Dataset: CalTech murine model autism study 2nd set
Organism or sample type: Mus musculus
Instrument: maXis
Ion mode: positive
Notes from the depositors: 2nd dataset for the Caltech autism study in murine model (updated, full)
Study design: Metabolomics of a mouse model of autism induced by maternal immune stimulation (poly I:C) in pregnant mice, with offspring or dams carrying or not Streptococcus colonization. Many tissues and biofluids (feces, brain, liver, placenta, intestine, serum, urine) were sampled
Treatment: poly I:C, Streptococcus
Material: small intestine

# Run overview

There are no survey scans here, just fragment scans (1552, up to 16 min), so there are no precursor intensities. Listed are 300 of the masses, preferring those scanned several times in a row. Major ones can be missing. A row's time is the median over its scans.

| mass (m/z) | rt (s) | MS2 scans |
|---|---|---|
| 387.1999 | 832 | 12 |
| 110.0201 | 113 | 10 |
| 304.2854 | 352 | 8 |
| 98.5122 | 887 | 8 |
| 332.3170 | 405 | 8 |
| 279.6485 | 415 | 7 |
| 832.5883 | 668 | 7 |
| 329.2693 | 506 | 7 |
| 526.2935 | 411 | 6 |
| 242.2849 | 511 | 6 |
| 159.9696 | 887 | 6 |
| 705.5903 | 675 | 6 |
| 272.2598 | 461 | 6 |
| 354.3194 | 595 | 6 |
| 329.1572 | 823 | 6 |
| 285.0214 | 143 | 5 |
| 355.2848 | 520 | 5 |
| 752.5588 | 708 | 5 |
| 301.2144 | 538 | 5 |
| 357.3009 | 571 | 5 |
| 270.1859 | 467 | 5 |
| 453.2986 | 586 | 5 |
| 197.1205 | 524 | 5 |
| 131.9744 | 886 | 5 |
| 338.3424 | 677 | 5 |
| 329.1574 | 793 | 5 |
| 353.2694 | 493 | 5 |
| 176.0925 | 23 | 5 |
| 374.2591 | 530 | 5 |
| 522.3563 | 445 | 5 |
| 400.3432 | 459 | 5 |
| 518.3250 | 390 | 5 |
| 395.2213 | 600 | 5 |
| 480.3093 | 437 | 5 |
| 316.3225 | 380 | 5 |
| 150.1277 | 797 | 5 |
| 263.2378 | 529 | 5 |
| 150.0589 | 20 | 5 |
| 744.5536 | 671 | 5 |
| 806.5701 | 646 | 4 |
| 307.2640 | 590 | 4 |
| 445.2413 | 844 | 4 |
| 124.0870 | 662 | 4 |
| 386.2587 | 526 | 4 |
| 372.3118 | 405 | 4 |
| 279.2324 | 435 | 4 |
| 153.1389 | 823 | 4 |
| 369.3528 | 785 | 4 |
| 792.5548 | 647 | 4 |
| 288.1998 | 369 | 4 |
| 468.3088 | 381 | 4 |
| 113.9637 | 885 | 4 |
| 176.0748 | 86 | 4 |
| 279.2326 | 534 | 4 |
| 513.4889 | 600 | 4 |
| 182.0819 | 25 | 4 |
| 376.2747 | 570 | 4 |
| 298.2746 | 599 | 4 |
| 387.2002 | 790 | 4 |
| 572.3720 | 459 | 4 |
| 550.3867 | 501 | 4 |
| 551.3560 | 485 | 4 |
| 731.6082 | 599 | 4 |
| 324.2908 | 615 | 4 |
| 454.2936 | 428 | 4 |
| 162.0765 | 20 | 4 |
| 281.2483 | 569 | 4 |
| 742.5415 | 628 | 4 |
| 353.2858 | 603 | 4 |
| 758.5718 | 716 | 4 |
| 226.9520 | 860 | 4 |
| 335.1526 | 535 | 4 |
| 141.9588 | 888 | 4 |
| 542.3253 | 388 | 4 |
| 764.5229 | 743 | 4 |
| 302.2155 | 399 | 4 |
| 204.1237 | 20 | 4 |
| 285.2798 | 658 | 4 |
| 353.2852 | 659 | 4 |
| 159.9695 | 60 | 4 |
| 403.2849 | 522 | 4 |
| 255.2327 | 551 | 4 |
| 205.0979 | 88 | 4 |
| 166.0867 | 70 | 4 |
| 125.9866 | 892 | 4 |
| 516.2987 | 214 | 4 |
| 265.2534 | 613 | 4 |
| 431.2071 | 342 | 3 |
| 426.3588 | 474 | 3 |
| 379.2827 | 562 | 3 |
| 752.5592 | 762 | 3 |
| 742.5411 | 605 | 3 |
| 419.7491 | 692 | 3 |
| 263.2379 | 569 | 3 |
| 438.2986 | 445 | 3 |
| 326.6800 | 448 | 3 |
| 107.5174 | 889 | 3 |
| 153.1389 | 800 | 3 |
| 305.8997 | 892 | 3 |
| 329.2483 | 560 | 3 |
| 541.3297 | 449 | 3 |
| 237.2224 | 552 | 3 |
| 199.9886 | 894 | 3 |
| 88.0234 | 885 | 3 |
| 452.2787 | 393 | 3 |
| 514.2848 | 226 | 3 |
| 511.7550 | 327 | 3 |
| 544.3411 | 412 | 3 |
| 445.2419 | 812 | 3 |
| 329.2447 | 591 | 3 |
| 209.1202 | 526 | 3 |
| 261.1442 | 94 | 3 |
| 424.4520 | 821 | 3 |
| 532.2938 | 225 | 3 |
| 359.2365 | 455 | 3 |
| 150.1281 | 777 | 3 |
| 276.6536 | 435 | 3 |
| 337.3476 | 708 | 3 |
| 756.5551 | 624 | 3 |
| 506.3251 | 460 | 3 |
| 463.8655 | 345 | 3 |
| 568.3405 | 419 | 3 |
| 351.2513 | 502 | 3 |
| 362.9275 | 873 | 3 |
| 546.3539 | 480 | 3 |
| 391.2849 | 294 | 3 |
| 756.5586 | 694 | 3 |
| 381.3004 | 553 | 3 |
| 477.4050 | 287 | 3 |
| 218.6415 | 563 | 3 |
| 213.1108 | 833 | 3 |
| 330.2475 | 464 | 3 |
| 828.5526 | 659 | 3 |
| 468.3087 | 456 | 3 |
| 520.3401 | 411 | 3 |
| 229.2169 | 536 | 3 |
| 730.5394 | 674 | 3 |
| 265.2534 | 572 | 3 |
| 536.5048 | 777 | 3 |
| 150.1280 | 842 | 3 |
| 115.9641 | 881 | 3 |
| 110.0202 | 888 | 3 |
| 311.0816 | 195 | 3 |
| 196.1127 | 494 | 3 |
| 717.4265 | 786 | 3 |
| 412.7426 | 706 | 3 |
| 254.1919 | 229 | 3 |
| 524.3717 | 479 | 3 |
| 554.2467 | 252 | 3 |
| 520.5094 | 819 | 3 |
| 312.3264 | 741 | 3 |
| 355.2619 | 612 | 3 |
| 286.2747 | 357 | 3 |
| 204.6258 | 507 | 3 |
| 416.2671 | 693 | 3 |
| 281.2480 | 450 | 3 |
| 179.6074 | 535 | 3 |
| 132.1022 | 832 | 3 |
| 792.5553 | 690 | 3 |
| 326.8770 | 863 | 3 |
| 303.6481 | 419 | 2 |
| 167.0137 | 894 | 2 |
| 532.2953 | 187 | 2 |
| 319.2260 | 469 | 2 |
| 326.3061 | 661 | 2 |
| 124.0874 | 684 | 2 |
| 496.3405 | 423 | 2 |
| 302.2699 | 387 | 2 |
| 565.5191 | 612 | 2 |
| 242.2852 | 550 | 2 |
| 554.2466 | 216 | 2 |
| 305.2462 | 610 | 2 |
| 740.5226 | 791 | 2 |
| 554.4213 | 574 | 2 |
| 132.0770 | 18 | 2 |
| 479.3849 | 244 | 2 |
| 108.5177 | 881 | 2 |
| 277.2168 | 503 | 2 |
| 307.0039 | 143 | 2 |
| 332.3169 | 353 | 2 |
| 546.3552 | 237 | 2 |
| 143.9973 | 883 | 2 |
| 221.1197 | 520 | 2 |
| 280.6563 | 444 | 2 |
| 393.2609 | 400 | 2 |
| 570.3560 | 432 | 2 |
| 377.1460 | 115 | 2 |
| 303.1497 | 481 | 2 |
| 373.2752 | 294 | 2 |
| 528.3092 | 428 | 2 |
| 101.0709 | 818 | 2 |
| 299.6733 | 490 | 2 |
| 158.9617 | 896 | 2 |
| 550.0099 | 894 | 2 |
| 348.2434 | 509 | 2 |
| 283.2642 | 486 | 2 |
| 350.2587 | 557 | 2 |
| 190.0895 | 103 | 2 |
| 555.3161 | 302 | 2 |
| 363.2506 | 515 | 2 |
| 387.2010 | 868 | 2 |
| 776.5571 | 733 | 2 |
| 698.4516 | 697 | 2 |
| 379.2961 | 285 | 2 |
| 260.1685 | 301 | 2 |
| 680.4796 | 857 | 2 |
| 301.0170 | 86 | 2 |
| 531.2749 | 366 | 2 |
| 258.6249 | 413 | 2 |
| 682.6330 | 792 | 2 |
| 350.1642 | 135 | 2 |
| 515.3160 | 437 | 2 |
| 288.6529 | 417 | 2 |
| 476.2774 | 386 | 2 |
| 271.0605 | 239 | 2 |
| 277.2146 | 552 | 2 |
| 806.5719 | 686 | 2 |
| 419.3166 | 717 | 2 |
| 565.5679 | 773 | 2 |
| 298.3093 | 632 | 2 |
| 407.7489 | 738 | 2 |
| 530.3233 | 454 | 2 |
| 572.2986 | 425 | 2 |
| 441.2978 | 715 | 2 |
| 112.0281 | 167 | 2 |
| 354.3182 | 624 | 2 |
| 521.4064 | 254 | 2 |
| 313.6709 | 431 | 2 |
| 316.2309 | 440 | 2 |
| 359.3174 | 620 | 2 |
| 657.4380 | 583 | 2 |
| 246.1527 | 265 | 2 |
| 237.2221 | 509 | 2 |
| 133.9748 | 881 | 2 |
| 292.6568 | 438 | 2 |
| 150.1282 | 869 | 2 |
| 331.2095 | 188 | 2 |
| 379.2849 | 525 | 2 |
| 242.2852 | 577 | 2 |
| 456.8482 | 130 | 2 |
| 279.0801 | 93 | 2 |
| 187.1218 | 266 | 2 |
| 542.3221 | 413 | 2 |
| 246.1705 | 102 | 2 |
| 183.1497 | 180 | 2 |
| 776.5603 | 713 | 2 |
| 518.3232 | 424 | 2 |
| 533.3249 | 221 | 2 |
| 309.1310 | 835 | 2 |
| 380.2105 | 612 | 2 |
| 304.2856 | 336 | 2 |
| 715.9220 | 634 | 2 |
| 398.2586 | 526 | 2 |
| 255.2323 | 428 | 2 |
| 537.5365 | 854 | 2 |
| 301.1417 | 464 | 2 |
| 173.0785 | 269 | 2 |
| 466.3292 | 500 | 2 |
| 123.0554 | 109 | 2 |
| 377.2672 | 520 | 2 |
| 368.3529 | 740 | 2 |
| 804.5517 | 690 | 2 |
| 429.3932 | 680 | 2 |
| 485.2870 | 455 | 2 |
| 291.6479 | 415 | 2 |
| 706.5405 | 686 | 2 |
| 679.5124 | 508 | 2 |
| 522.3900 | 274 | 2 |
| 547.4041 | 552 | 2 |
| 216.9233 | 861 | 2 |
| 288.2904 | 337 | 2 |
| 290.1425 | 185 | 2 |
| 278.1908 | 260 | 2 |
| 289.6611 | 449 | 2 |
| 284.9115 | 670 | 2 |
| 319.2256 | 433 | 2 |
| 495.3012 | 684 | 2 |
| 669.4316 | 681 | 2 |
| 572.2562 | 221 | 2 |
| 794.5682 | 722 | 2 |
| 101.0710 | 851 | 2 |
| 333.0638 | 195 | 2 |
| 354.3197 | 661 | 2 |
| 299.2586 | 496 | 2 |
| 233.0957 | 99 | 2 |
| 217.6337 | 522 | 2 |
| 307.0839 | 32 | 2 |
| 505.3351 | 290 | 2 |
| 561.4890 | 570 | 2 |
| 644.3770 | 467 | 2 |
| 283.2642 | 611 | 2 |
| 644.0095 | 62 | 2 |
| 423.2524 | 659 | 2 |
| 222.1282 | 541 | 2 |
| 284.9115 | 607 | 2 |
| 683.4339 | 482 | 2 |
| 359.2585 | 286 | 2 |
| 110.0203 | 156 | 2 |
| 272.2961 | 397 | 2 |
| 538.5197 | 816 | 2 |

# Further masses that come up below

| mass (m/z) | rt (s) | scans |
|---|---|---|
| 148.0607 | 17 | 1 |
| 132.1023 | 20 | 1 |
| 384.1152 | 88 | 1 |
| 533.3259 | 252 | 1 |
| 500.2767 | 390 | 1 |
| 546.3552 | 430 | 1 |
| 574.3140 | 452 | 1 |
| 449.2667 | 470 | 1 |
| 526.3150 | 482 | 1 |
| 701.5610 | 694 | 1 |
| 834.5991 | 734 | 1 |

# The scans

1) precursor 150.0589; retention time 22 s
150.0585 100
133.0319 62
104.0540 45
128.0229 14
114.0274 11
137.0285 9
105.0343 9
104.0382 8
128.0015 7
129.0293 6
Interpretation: [M+H]+ of C5H11NO2S, probably Methionine, CSCCC(N)C(=O)O. Class: Carboxylic acids and derivatives.
Assigned peaks:
- 104.0540 = C4H10NS+
- 133.0319 = C5H9O2S+
- 150.0585 = precursor
Ranked candidates for C5H11NO2S [M+H]+:
- 0.87 Methionine, CSCCC(N)C(=O)O
- 0.13 not listed

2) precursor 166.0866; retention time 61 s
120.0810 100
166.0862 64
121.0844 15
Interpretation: Phenylalanine, NC(Cc1ccccc1)C(=O)O; C9H11NO2, [M+H]+. No standard was run. Class: Carboxylic acids and derivatives.
Assigned peaks:
- 120.0810 = C8H10N+ phenylalanine immonium
- 166.0862 = precursor
Ranked candidates for C9H11NO2 [M+H]+:
- 0.93 Phenylalanine, NC(Cc1ccccc1)C(=O)O
- 0.07 not listed

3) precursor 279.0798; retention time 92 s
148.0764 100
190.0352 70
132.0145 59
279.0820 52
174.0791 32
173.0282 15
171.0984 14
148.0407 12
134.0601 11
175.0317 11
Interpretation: [M+H]+ of C13H14N2O3S, probably O=C(O)C1CSC(Cc2c[nH]c3ccc(O)cc23)N1.

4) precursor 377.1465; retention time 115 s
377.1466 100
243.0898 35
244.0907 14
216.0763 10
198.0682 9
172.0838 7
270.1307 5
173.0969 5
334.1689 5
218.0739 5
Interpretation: Riboflavin, Cc1cc2nc3c(=O)[nH]c(=O)nc-3n(CC(O)C(O)C(O)CO)c2cc1C or a close isomer (C17H20N4O6, [M+H]+). Class: Pteridines and derivatives.
Assigned peaks:
- 173.0969 = C12H13O+
- 198.0682 = C13H10O2+•
- 216.0763 = C11H10N3O2+
- 243.0898 = C14H13NO3+•
- 270.1307 = C11H18N4O4+•
- 377.1466 = precursor
Ranked candidates for C17H20N4O6 [M+H]+:
- 0.48 Riboflavin, Cc1cc2nc3c(=O)[nH]c(=O)nc-3n(CC(O)C(O)C(O)CO)c2cc1C
- 0.10 Cc1cc2nc(-c3nnco3)c(=O)n(CC(O)C(O)C(O)CO)c2cc1C
- 0.08 Cc1cc2nc3[nH]c(=O)n(CC(O)C(O)C(O)CO)c(=O)c3nc2cc1C
- 0.07 Cc1cccc2c1nc1c(=O)n(C)c(=O)nc-1n2CC(O)C(O)C(O)CO
- 0.27 not listed

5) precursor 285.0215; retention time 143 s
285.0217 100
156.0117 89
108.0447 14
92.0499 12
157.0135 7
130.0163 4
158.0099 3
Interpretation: [M+H]+ of Sulfachloropyridazine (C10H9ClN4O2S); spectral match. Nc1ccc(S(=O)(=O)Nc2ccc(Cl)nn2)cc1 The isomer Sulfaclozine (Nc1ccc(S(=O)(=O)Nc2cncc(Cl)n2)cc1) fits about as well. (Benzenoids > Benzene and substituted derivatives).
Assigned peaks:
- 92.0499 = C6H6N+
- 108.0447 = C6H6NO+
- 130.0163 = C4H5ClN3+
- 156.0117 = C6H6NO2S+
- 285.0217 = precursor

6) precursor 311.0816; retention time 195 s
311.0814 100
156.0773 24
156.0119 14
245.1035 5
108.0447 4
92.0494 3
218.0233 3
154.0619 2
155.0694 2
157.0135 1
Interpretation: Putatively Sulfadimethoxine (C12H14N4O4S, [M+H]+): c1(N)ccc(S(=O)(=O)Nc2cc(OC)nc(OC)n2)cc1 The isomer Sulfadoxine (COc1ncnc(NS(=O)(=O)c2ccc(N)cc2)c1OC) fits about as well. (Benzenoids / Benzene and substituted derivatives).
Assigned peaks:
- 92.0494 = C6H6N+
- 108.0447 = C6H6NO+
- 154.0619 = C6H8N3O2+
- 156.0119 = C6H6NO2S+
- 156.0773 = C6H10N3O2+
- 218.0233 = C6H8N3O4S+
- 245.1035 = C12H13N4O2+
- 311.0814 = precursor

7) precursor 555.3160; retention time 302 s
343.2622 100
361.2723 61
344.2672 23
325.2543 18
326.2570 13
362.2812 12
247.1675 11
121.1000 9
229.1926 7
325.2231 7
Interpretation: [M+H]+ of C29H46O10; a weak lead is CC(CC(=O)O)C1CCC2C3C(O)CC4CC(OC5OC(C(=O)O)C(O)C(O)C5O)CCC4(C)C3CCC12C or something close to it. Class: Steroids and steroid derivatives.
Assigned peaks:
- 325.2231 = C15H33O7+
- 325.2543 = C23H33O+
- 343.2622 = C23H35O2+
- 361.2723 = C23H37O3+
- 362.2812 = C23H38O3+•
Ranked candidates for C29H46O10 [M+H]+:
- 0.14 CC(CC(=O)O)C1CCC2C3C(O)CC4CC(OC5OC(C(=O)O)C(O)C(O)C5O)CCC4(C)C3CCC12C
- 0.86 not listed

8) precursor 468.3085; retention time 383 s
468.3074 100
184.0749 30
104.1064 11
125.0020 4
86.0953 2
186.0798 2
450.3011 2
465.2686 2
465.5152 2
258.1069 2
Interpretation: Level 3: LPC 14:0 | C22H46NO7P | [M+H]+.
Assigned peaks:
- 104.1064 = C5H14NO+
- 184.0749 = C12H10NO+
- 450.3011 = C22H45NO6P+
- 468.3074 = precursor

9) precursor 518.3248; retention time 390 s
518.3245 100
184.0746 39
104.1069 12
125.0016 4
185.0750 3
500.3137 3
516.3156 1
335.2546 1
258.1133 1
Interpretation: Lipid: LPC 18:3 (C26H48NO7P, [M+H]+).
Assigned peaks:
- 104.1069 = C5H14NO+
- 184.0746 = C5H15NO4P+
- 500.3137 = C26H47NO6P+
- 518.3245 = precursor

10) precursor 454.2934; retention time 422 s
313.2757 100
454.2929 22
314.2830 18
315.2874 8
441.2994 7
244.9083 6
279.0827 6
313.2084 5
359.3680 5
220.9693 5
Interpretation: Fragments are those of a lysophosphatidylethanolamine. Mass fits LPE 16:0, C21H44NO7P, as [M+H]+.
Assigned peaks:
- 313.2757 = C19H37O3+
- 454.2929 = precursor

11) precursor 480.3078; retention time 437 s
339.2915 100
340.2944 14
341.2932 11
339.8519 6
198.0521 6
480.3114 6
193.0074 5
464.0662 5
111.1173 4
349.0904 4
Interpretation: lysophosphatidylethanolamine; LPE 18:1; C23H46NO7P; [M+H]+.
Assigned peaks:
- 111.1173 = C8H15+
- 198.0521 = C5H13NO5P+
- 339.2915 = C21H39O3+
- 480.3114 = precursor

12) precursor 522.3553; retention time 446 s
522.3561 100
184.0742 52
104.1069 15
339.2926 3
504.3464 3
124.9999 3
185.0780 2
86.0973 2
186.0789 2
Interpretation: Level 3: LPC 18:1 | C26H52NO7P | [M+H]+.
Assigned peaks:
- 104.1069 = C5H14NO+
- 124.9999 = C2H6O4P+
- 184.0742 = C5H15NO4P+
- 504.3464 = C26H51NO6P+
- 522.3561 = precursor

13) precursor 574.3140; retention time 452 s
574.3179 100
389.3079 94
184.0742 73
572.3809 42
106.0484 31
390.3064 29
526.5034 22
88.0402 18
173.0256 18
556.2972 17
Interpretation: A weak lead: LPS 22:4, C28H48NO9P, [M+H]+.
Assigned peaks:
- 88.0402 = C3H6NO2+
- 184.0742 = C5H15NO4P+
- 389.3079 = C25H41O3+
- 574.3179 = precursor

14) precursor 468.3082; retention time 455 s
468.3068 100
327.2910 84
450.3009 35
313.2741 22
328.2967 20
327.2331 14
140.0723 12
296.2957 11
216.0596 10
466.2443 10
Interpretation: lysophosphatidylethanolamine; LPE 17:0; C22H46NO7P; [M+H]+.
Assigned peaks:
- 296.2957 = C19H38NO+
- 313.2741 = C19H37O3+
- 327.2910 = C20H39O3+
- 450.3009 = C22H45NO6P+
- 468.3068 = precursor

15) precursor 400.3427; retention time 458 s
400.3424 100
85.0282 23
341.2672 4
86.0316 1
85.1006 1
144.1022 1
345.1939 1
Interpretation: Lipid: CAR 16:0 (C23H45NO4, [M+H]+). The spectrum gives chain length, not branching or attachment site.
Assigned peaks:
- 85.0282 = C4H5O2+
- 85.1006 = C6H13+
- 144.1022 = C7H14NO2+
- 341.2672 = C20H37O4+
- 400.3424 = precursor

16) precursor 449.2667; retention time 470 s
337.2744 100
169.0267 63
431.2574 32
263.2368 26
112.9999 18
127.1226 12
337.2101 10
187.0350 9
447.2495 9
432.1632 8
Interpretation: Likely CCCCCC=CCC=CCCCCCCCC(=O)OCC(O)COP(=O)(O)OC or a close isomer (C22H41O7P, [M+H]+). Class: Glycerophospholipids.
Assigned peaks:
- 112.9999 = CH6O4P+
- 169.0267 = C4H10O5P+
- 263.2368 = C18H31O+
- 337.2744 = C21H37O3+
- 431.2574 = C22H40O6P+

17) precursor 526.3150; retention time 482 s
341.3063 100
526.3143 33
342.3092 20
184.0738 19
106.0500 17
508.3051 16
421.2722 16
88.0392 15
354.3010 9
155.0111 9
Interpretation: Likely the lipid LPS 18:0 (C24H48NO9P, [M+H]+).
Assigned peaks:
- 88.0392 = C3H6NO2+
- 106.0500 = C3H8NO3+
- 155.0111 = C3H8O5P+
- 184.0738 = C5H15NO4P+
- 341.3063 = C21H41O3+
- 354.3010 = C21H40NO3+
- 421.2722 = C21H42O6P+
- 508.3051 = C24H47NO8P+
- 526.3143 = precursor

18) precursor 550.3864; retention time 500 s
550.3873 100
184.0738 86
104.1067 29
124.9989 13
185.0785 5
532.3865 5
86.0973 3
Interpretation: lysophosphatidylcholine; LPC 20:1; C28H56NO7P; [M+H]+.
Assigned peaks:
- 104.1067 = C5H14NO+
- 124.9989 = C2H6O4P+
- 184.0738 = C5H15NO4P+
- 550.3873 = precursor

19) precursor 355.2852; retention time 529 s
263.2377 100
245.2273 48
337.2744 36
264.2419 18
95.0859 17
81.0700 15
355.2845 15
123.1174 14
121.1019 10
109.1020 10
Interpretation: [M+H]+ of MG 18:2, C21H38O4; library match, given at the level the spectrum supports.
Assigned peaks:
- 81.0700 = C6H9+
- 95.0859 = C7H11+
- 109.1020 = C8H13+
- 121.1019 = C9H13+
- 123.1174 = C9H15+
- 245.2273 = C18H29+
- 263.2377 = C18H31O+
- 337.2744 = C21H37O3+
- 355.2845 = precursor

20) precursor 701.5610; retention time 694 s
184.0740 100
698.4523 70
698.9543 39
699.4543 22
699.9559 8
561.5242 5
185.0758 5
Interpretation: Lipid: SM 34:2;O2 (C39H77N2O6P, [M+H]+).
Assigned peaks:
- 184.0740 = C5H15NO4P+

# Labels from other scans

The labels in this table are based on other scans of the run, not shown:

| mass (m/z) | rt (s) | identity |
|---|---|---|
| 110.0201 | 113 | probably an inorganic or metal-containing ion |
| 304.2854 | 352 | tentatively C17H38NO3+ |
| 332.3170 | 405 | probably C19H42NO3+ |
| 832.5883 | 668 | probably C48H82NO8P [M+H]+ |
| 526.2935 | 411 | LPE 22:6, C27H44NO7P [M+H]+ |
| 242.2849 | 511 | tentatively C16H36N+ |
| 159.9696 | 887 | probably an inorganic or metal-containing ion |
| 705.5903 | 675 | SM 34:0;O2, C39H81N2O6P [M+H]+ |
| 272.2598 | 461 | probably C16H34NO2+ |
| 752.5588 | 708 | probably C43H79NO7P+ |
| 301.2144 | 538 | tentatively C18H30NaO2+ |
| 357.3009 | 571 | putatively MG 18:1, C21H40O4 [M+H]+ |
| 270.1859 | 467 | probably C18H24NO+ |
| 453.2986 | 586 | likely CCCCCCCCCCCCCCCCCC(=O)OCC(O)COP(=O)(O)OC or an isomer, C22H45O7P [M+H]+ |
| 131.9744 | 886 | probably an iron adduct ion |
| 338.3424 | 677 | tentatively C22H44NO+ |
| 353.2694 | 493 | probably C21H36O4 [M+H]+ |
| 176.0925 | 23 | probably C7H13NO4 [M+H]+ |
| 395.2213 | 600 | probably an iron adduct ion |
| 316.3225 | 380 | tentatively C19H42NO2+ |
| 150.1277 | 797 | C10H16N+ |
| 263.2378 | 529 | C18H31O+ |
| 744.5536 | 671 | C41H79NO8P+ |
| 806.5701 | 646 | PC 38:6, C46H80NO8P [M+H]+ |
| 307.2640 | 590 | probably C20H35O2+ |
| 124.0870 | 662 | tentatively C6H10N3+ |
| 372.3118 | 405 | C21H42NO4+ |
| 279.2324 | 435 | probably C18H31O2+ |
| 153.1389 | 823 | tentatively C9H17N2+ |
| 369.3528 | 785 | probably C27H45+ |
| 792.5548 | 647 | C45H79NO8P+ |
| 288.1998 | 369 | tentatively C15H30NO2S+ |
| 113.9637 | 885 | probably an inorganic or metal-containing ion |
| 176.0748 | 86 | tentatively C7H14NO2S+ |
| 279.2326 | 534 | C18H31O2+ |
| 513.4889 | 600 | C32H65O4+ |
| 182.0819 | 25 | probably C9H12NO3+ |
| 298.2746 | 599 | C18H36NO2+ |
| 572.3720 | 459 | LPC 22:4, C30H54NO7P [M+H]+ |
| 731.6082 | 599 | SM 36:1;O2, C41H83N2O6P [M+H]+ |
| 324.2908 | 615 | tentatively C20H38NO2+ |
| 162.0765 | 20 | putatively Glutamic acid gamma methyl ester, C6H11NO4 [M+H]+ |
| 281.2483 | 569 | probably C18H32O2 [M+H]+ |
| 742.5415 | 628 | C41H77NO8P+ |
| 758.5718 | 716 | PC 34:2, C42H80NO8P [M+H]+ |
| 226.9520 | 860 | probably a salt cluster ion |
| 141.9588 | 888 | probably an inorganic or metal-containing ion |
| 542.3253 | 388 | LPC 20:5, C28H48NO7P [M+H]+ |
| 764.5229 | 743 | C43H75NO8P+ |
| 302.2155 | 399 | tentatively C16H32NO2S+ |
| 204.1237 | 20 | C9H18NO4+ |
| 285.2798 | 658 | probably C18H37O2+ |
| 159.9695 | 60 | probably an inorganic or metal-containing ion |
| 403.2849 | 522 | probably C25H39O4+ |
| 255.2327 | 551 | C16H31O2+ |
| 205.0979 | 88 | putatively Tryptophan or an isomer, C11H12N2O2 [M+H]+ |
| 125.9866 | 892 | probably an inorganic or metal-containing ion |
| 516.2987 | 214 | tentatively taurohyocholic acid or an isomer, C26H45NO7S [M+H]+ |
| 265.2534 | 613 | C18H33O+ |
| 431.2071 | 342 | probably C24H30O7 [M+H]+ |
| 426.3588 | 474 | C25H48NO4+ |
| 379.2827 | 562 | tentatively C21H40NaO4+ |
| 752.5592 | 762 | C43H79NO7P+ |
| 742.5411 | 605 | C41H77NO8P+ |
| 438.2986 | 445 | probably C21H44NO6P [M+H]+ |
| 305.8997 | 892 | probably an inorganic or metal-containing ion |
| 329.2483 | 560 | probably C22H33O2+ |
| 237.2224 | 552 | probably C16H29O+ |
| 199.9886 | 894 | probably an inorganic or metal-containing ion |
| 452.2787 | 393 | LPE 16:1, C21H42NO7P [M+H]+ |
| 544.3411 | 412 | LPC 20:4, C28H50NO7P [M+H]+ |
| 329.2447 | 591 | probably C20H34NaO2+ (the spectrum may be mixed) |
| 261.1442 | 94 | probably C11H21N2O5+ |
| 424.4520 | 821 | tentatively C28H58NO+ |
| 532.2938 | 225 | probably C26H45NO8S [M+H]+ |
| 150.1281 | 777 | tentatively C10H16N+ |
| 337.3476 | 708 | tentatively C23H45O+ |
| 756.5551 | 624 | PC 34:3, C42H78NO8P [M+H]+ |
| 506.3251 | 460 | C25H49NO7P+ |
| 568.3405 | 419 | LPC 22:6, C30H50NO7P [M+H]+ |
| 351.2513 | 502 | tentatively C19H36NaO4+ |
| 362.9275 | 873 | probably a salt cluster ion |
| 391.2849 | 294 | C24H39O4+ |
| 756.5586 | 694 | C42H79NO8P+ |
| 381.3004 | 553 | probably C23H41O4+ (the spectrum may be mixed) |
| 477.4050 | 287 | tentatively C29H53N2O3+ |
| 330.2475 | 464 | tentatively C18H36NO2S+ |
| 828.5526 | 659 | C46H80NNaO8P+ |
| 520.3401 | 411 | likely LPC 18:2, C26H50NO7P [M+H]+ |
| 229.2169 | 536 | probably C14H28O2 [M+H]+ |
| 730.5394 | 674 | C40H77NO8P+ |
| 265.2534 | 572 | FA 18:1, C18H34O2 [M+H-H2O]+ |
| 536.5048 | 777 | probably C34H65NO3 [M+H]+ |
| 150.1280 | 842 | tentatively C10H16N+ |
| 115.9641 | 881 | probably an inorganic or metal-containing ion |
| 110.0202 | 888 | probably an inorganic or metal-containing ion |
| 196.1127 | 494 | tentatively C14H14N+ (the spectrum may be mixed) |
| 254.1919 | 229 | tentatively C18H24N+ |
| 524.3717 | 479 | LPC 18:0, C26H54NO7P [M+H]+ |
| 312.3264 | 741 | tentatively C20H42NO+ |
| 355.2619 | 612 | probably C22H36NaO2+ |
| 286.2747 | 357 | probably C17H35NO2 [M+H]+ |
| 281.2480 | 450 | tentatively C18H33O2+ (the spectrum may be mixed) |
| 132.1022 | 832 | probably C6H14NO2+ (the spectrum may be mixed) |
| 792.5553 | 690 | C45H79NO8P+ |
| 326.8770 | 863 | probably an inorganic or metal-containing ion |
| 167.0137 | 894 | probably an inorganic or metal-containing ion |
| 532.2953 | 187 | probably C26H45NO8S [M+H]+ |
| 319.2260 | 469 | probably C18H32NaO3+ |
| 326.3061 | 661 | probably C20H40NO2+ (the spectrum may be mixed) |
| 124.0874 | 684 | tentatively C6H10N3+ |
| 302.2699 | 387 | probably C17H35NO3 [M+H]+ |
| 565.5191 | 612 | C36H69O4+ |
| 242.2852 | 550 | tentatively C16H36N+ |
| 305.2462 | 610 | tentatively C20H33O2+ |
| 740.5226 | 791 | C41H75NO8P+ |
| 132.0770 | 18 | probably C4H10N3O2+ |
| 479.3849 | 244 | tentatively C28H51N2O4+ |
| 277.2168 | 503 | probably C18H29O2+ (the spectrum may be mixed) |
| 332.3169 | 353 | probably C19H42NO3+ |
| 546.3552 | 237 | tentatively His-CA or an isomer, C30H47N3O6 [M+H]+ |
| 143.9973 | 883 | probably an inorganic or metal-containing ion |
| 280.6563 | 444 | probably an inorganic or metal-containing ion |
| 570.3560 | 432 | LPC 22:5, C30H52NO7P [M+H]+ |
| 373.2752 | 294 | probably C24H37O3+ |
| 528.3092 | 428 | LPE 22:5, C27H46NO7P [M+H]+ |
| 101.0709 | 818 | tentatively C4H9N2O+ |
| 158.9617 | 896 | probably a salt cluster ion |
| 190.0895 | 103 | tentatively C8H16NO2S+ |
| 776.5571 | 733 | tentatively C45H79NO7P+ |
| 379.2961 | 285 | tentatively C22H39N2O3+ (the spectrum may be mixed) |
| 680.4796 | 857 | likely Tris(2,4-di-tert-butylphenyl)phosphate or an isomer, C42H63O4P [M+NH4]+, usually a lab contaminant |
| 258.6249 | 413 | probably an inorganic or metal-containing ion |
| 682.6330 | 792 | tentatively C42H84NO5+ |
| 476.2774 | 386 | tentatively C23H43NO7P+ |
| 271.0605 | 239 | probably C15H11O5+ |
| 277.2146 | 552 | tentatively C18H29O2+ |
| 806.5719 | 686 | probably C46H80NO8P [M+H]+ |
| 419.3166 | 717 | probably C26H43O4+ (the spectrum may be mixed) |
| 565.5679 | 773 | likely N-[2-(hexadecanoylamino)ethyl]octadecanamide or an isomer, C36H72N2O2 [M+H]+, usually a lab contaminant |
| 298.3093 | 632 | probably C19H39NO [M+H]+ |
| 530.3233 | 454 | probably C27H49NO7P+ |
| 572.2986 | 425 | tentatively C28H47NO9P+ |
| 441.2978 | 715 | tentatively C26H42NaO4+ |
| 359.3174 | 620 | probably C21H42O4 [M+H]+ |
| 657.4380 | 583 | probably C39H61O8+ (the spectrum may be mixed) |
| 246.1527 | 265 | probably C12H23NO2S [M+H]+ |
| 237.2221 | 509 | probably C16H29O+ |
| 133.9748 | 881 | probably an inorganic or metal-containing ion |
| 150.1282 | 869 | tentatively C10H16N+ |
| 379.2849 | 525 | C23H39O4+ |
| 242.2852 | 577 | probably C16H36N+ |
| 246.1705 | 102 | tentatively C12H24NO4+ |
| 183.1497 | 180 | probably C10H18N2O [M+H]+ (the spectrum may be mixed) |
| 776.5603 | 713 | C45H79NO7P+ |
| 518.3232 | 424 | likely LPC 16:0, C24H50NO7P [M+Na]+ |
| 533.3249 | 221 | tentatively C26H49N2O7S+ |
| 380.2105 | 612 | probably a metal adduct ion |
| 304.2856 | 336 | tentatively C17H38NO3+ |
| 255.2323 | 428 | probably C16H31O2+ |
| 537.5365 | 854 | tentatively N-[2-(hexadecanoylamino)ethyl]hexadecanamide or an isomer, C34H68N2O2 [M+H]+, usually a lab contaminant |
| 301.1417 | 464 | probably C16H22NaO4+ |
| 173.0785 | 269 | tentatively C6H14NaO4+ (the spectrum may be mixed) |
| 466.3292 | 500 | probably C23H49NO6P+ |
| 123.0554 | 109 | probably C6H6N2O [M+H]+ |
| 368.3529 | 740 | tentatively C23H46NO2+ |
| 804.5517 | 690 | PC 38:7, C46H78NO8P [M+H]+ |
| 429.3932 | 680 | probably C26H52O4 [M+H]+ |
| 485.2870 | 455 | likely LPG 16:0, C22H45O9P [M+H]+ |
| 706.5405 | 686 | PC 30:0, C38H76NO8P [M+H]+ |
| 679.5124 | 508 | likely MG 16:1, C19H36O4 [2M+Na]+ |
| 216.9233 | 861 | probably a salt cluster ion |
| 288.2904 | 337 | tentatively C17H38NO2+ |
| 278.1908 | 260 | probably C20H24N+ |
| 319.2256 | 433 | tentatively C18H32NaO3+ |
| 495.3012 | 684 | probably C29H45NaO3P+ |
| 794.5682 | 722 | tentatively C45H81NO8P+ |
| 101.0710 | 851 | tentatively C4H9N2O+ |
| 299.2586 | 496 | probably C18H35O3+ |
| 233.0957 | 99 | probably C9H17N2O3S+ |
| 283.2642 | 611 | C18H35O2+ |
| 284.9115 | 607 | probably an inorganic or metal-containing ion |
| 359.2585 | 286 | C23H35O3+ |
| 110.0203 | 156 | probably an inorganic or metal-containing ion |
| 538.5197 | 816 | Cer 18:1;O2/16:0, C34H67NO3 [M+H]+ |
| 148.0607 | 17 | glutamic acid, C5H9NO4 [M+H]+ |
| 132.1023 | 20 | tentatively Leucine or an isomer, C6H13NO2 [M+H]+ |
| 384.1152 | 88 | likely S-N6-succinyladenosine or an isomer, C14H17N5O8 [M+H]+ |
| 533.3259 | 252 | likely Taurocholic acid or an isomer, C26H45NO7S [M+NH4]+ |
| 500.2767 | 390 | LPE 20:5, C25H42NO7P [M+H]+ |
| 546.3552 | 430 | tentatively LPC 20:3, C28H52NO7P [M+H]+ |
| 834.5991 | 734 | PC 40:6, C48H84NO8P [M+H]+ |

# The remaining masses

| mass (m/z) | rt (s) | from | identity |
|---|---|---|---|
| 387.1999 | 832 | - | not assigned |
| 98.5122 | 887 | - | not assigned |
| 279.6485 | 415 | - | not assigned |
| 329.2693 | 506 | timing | probably [M+H]+ of the molecule that gives 679.5124 (likely MG 16:1) |
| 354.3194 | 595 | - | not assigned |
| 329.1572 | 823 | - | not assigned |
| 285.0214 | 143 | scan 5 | putatively Sulfachloropyridazine or an isomer, C10H9ClN4O2S [M+H]+, often an added standard |
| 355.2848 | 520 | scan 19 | putatively MG 18:2, C21H38O4 [M+H]+ |
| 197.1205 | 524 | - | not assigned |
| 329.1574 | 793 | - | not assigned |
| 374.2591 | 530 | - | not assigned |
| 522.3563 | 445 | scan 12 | LPC 18:1, C26H52NO7P [M+H]+ |
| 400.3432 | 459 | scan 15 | CAR 16:0, C23H45NO4 [M+H]+ |
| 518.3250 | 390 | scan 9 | LPC 18:3, C26H48NO7P [M+H]+ |
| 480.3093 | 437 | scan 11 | LPE 18:1, C23H46NO7P [M+H]+ |
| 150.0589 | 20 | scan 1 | likely Methionine, C5H11NO2S [M+H]+ |
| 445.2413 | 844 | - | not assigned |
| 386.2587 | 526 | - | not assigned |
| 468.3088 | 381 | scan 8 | LPC 14:0, C22H46NO7P [M+H]+ |
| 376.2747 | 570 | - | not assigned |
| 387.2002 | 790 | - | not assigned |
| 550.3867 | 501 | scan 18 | LPC 20:1, C28H56NO7P [M+H]+ |
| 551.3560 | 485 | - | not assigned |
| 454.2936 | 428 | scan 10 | LPE 16:0, C21H44NO7P [M+H]+ |
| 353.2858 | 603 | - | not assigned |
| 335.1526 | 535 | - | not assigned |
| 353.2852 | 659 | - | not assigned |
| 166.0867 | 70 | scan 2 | Phenylalanine, C9H11NO2 [M+H]+ |
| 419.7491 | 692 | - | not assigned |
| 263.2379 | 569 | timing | probably [M+H-H2O]+ of the molecule that gives 281.2483 (C18H32O2) |
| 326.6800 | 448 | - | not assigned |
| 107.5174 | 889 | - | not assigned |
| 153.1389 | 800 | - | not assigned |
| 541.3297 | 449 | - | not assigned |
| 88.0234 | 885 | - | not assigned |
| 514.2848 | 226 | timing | probably [M+H-H2O]+ of the molecule that gives 532.2938 (C26H45NO8S) |
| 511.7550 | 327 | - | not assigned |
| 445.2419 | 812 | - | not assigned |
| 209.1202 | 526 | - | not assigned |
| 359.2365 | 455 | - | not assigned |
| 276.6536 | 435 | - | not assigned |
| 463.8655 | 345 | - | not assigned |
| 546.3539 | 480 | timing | probably [M+Na]+ of the molecule that gives 524.3717 (LPC 18:0) |
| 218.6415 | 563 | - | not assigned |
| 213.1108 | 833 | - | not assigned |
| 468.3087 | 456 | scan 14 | LPE 17:0, C22H46NO7P [M+H]+ |
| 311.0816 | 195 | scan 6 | putatively Sulfadimethoxine or an isomer, C12H14N4O4S [M+H]+, often an added standard |
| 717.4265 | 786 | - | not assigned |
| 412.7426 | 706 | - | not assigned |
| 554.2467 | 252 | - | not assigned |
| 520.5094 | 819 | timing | probably [M+H-H2O]+ of the molecule that gives 538.5197 (Cer 18:1;O2/16:0) |
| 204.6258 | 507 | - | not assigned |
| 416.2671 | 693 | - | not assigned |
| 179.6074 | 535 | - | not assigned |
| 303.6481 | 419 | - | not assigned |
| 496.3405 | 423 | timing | probably [M+H]+ of the molecule that gives 518.3232 (likely LPC 16:0) |
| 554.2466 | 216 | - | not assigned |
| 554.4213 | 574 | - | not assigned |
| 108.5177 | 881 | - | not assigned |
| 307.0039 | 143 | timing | probably [M+Na]+ of the molecule that gives 285.0214 (putatively Sulfachloropyridazine or an isomer), often an added standard |
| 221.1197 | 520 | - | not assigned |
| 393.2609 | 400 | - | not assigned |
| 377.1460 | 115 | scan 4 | Riboflavin or an isomer, C17H20N4O6 [M+H]+ |
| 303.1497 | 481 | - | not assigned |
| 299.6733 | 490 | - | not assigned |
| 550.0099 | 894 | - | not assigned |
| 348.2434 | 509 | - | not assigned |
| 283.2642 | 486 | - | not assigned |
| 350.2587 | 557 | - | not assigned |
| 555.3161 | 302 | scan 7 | tentatively CC(CC(=O)O)C1CCC2C3C(O)CC4CC(OC5OC(C(=O)O)C(O)C(O)C5O)CCC4(C)C3CCC12C or an isomer, C29H46O10 [M+H]+ |
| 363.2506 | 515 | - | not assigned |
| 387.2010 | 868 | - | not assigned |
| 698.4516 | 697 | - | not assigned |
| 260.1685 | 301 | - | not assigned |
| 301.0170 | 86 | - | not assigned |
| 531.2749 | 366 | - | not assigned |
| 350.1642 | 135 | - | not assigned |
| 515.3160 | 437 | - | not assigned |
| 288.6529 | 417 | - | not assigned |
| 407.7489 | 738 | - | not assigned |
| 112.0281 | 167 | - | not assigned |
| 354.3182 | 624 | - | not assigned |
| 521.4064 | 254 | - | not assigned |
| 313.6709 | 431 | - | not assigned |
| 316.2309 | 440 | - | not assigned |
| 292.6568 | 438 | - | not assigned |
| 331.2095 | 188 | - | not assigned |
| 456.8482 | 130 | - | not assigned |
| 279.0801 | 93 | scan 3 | likely O=C(O)C1CSC(Cc2c[nH]c3ccc(O)cc23)N1, C13H14N2O3S [M+H]+ |
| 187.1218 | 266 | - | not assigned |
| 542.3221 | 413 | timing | probably [M+Na]+ of the molecule that gives 520.3401 (likely LPC 18:2) |
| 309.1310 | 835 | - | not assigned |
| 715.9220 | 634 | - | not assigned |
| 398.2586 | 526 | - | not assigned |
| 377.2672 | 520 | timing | probably [M+Na]+ of the molecule that gives 355.2848 (putatively MG 18:2) |
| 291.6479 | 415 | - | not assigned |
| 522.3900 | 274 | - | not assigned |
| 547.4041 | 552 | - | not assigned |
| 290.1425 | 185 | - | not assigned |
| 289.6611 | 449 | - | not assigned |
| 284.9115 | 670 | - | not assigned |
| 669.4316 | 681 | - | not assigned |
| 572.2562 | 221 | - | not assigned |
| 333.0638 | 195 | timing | probably [M+Na]+ of the molecule that gives 311.0816 (putatively Sulfadimethoxine or an isomer), often an added standard |
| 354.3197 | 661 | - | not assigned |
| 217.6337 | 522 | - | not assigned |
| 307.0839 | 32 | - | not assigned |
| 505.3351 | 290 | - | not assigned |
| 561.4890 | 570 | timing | probably [2M+H]+ of the molecule that gives 281.2483 (C18H32O2) |
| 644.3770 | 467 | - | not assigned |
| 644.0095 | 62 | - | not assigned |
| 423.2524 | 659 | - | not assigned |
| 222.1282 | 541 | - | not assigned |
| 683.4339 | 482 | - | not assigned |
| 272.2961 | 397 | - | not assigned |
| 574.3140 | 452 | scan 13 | tentatively LPS 22:4, C28H48NO9P [M+H]+ |
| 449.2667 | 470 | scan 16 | likely CCCCCC=CCC=CCCCCCCCC(=O)OCC(O)COP(=O)(O)OC or an isomer, C22H41O7P [M+H]+ |
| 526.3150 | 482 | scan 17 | likely LPS 18:0, C24H48NO9P [M+H]+ |
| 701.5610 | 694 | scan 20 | SM 34:2;O2, C39H77N2O6P [M+H]+ |

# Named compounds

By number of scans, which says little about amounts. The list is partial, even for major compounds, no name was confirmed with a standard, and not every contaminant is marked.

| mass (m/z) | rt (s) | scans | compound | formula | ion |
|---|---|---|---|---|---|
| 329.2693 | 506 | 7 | likely MG 16:1 | C19H36O4 | probably [M+H]+ |
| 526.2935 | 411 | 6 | LPE 22:6 | C27H44NO7P | [M+H]+ |
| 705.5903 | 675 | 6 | SM 34:0;O2 | C39H81N2O6P | [M+H]+ |
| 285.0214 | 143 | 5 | putatively Sulfachloropyridazine or an isomer, often an added standard | C10H9ClN4O2S | [M+H]+ |
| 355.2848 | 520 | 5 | putatively MG 18:2 | C21H38O4 | [M+H]+ |
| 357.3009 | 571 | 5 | putatively MG 18:1 | C21H40O4 | [M+H]+ |
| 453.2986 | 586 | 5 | likely CCCCCCCCCCCCCCCCCC(=O)OCC(O)COP(=O)(O)OC or an isomer | C22H45O7P | [M+H]+ |
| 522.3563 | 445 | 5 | LPC 18:1 | C26H52NO7P | [M+H]+ |
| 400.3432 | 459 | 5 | CAR 16:0 | C23H45NO4 | [M+H]+ |
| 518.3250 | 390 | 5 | LPC 18:3 | C26H48NO7P | [M+H]+ |
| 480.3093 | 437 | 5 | LPE 18:1 | C23H46NO7P | [M+H]+ |
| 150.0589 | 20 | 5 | likely Methionine | C5H11NO2S | [M+H]+ |
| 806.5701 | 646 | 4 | PC 38:6 | C46H80NO8P | [M+H]+ |
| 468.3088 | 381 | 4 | LPC 14:0 | C22H46NO7P | [M+H]+ |
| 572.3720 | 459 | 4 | LPC 22:4 | C30H54NO7P | [M+H]+ |
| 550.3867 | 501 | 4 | LPC 20:1 | C28H56NO7P | [M+H]+ |
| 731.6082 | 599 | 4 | SM 36:1;O2 | C41H83N2O6P | [M+H]+ |
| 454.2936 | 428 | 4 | LPE 16:0 | C21H44NO7P | [M+H]+ |
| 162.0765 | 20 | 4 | putatively Glutamic acid gamma methyl ester | C6H11NO4 | [M+H]+ |
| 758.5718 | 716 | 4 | PC 34:2 | C42H80NO8P | [M+H]+ |
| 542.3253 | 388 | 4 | LPC 20:5 | C28H48NO7P | [M+H]+ |
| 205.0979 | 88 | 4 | putatively Tryptophan or an isomer | C11H12N2O2 | [M+H]+ |
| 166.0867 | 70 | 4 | Phenylalanine | C9H11NO2 | [M+H]+ |
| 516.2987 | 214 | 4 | tentatively taurohyocholic acid or an isomer | C26H45NO7S | [M+H]+ |
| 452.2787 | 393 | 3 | LPE 16:1 | C21H42NO7P | [M+H]+ |
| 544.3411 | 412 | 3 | LPC 20:4 | C28H50NO7P | [M+H]+ |
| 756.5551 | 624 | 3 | PC 34:3 | C42H78NO8P | [M+H]+ |
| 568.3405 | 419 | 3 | LPC 22:6 | C30H50NO7P | [M+H]+ |
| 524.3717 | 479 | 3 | LPC 18:0 | C26H54NO7P | [M+H]+ |
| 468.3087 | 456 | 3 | LPE 17:0 | C22H46NO7P | [M+H]+ |
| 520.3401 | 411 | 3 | likely LPC 18:2 | C26H50NO7P | [M+H]+ |
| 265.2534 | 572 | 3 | FA 18:1 | C18H34O2 | [M+H-H2O]+ |
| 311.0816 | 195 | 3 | putatively Sulfadimethoxine or an isomer, often an added standard | C12H14N4O4S | [M+H]+ |
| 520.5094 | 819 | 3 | Cer 18:1;O2/16:0 | C34H67NO3 | probably [M+H-H2O]+ |
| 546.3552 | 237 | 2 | tentatively His-CA or an isomer | C30H47N3O6 | [M+H]+ |
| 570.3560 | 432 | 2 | LPC 22:5 | C30H52NO7P | [M+H]+ |
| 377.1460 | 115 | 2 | Riboflavin or an isomer | C17H20N4O6 | [M+H]+ |
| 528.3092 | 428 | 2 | LPE 22:5 | C27H46NO7P | [M+H]+ |
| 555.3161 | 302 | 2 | tentatively CC(CC(=O)O)C1CCC2C3C(O)CC4CC(OC5OC(C(=O)O)C(O)C(O)C5O)CCC4(C)C3CCC12C or an isomer | C29H46O10 | [M+H]+ |
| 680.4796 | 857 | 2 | likely Tris(2,4-di-tert-butylphenyl)phosphate or an isomer, usually a lab contaminant | C42H63O4P | [M+NH4]+ |
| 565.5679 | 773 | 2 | likely N-[2-(hexadecanoylamino)ethyl]octadecanamide or an isomer, usually a lab contaminant | C36H72N2O2 | [M+H]+ |
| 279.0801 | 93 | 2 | likely O=C(O)C1CSC(Cc2c[nH]c3ccc(O)cc23)N1 | C13H14N2O3S | [M+H]+ |
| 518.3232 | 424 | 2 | likely LPC 16:0 | C24H50NO7P | [M+Na]+ |
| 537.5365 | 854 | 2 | tentatively N-[2-(hexadecanoylamino)ethyl]hexadecanamide or an isomer, usually a lab contaminant | C34H68N2O2 | [M+H]+ |
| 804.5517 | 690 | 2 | PC 38:7 | C46H78NO8P | [M+H]+ |
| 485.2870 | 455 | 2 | likely LPG 16:0 | C22H45O9P | [M+H]+ |
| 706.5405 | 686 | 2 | PC 30:0 | C38H76NO8P | [M+H]+ |
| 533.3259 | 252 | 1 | likely Taurocholic acid or an isomer | C26H45NO7S | [M+NH4]+ |
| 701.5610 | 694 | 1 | SM 34:2;O2 | C39H77N2O6P | [M+H]+ |
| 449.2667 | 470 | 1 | likely CCCCCC=CCC=CCCCCCCCC(=O)OCC(O)COP(=O)(O)OC or an isomer | C22H41O7P | [M+H]+ |
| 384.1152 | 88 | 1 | likely S-N6-succinyladenosine or an isomer | C14H17N5O8 | [M+H]+ |
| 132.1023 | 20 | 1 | tentatively Leucine or an isomer | C6H13NO2 | [M+H]+ |
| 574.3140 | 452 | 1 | tentatively LPS 22:4 | C28H48NO9P | [M+H]+ |
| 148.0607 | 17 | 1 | glutamic acid | C5H9NO4 | [M+H]+ |
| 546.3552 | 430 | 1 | tentatively LPC 20:3 | C28H52NO7P | [M+H]+ |
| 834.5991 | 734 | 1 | PC 40:6 | C48H84NO8P | [M+H]+ |
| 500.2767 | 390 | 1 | LPE 20:5 | C25H42NO7P | [M+H]+ |
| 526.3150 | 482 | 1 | likely LPS 18:0 | C24H48NO9P | [M+H]+ |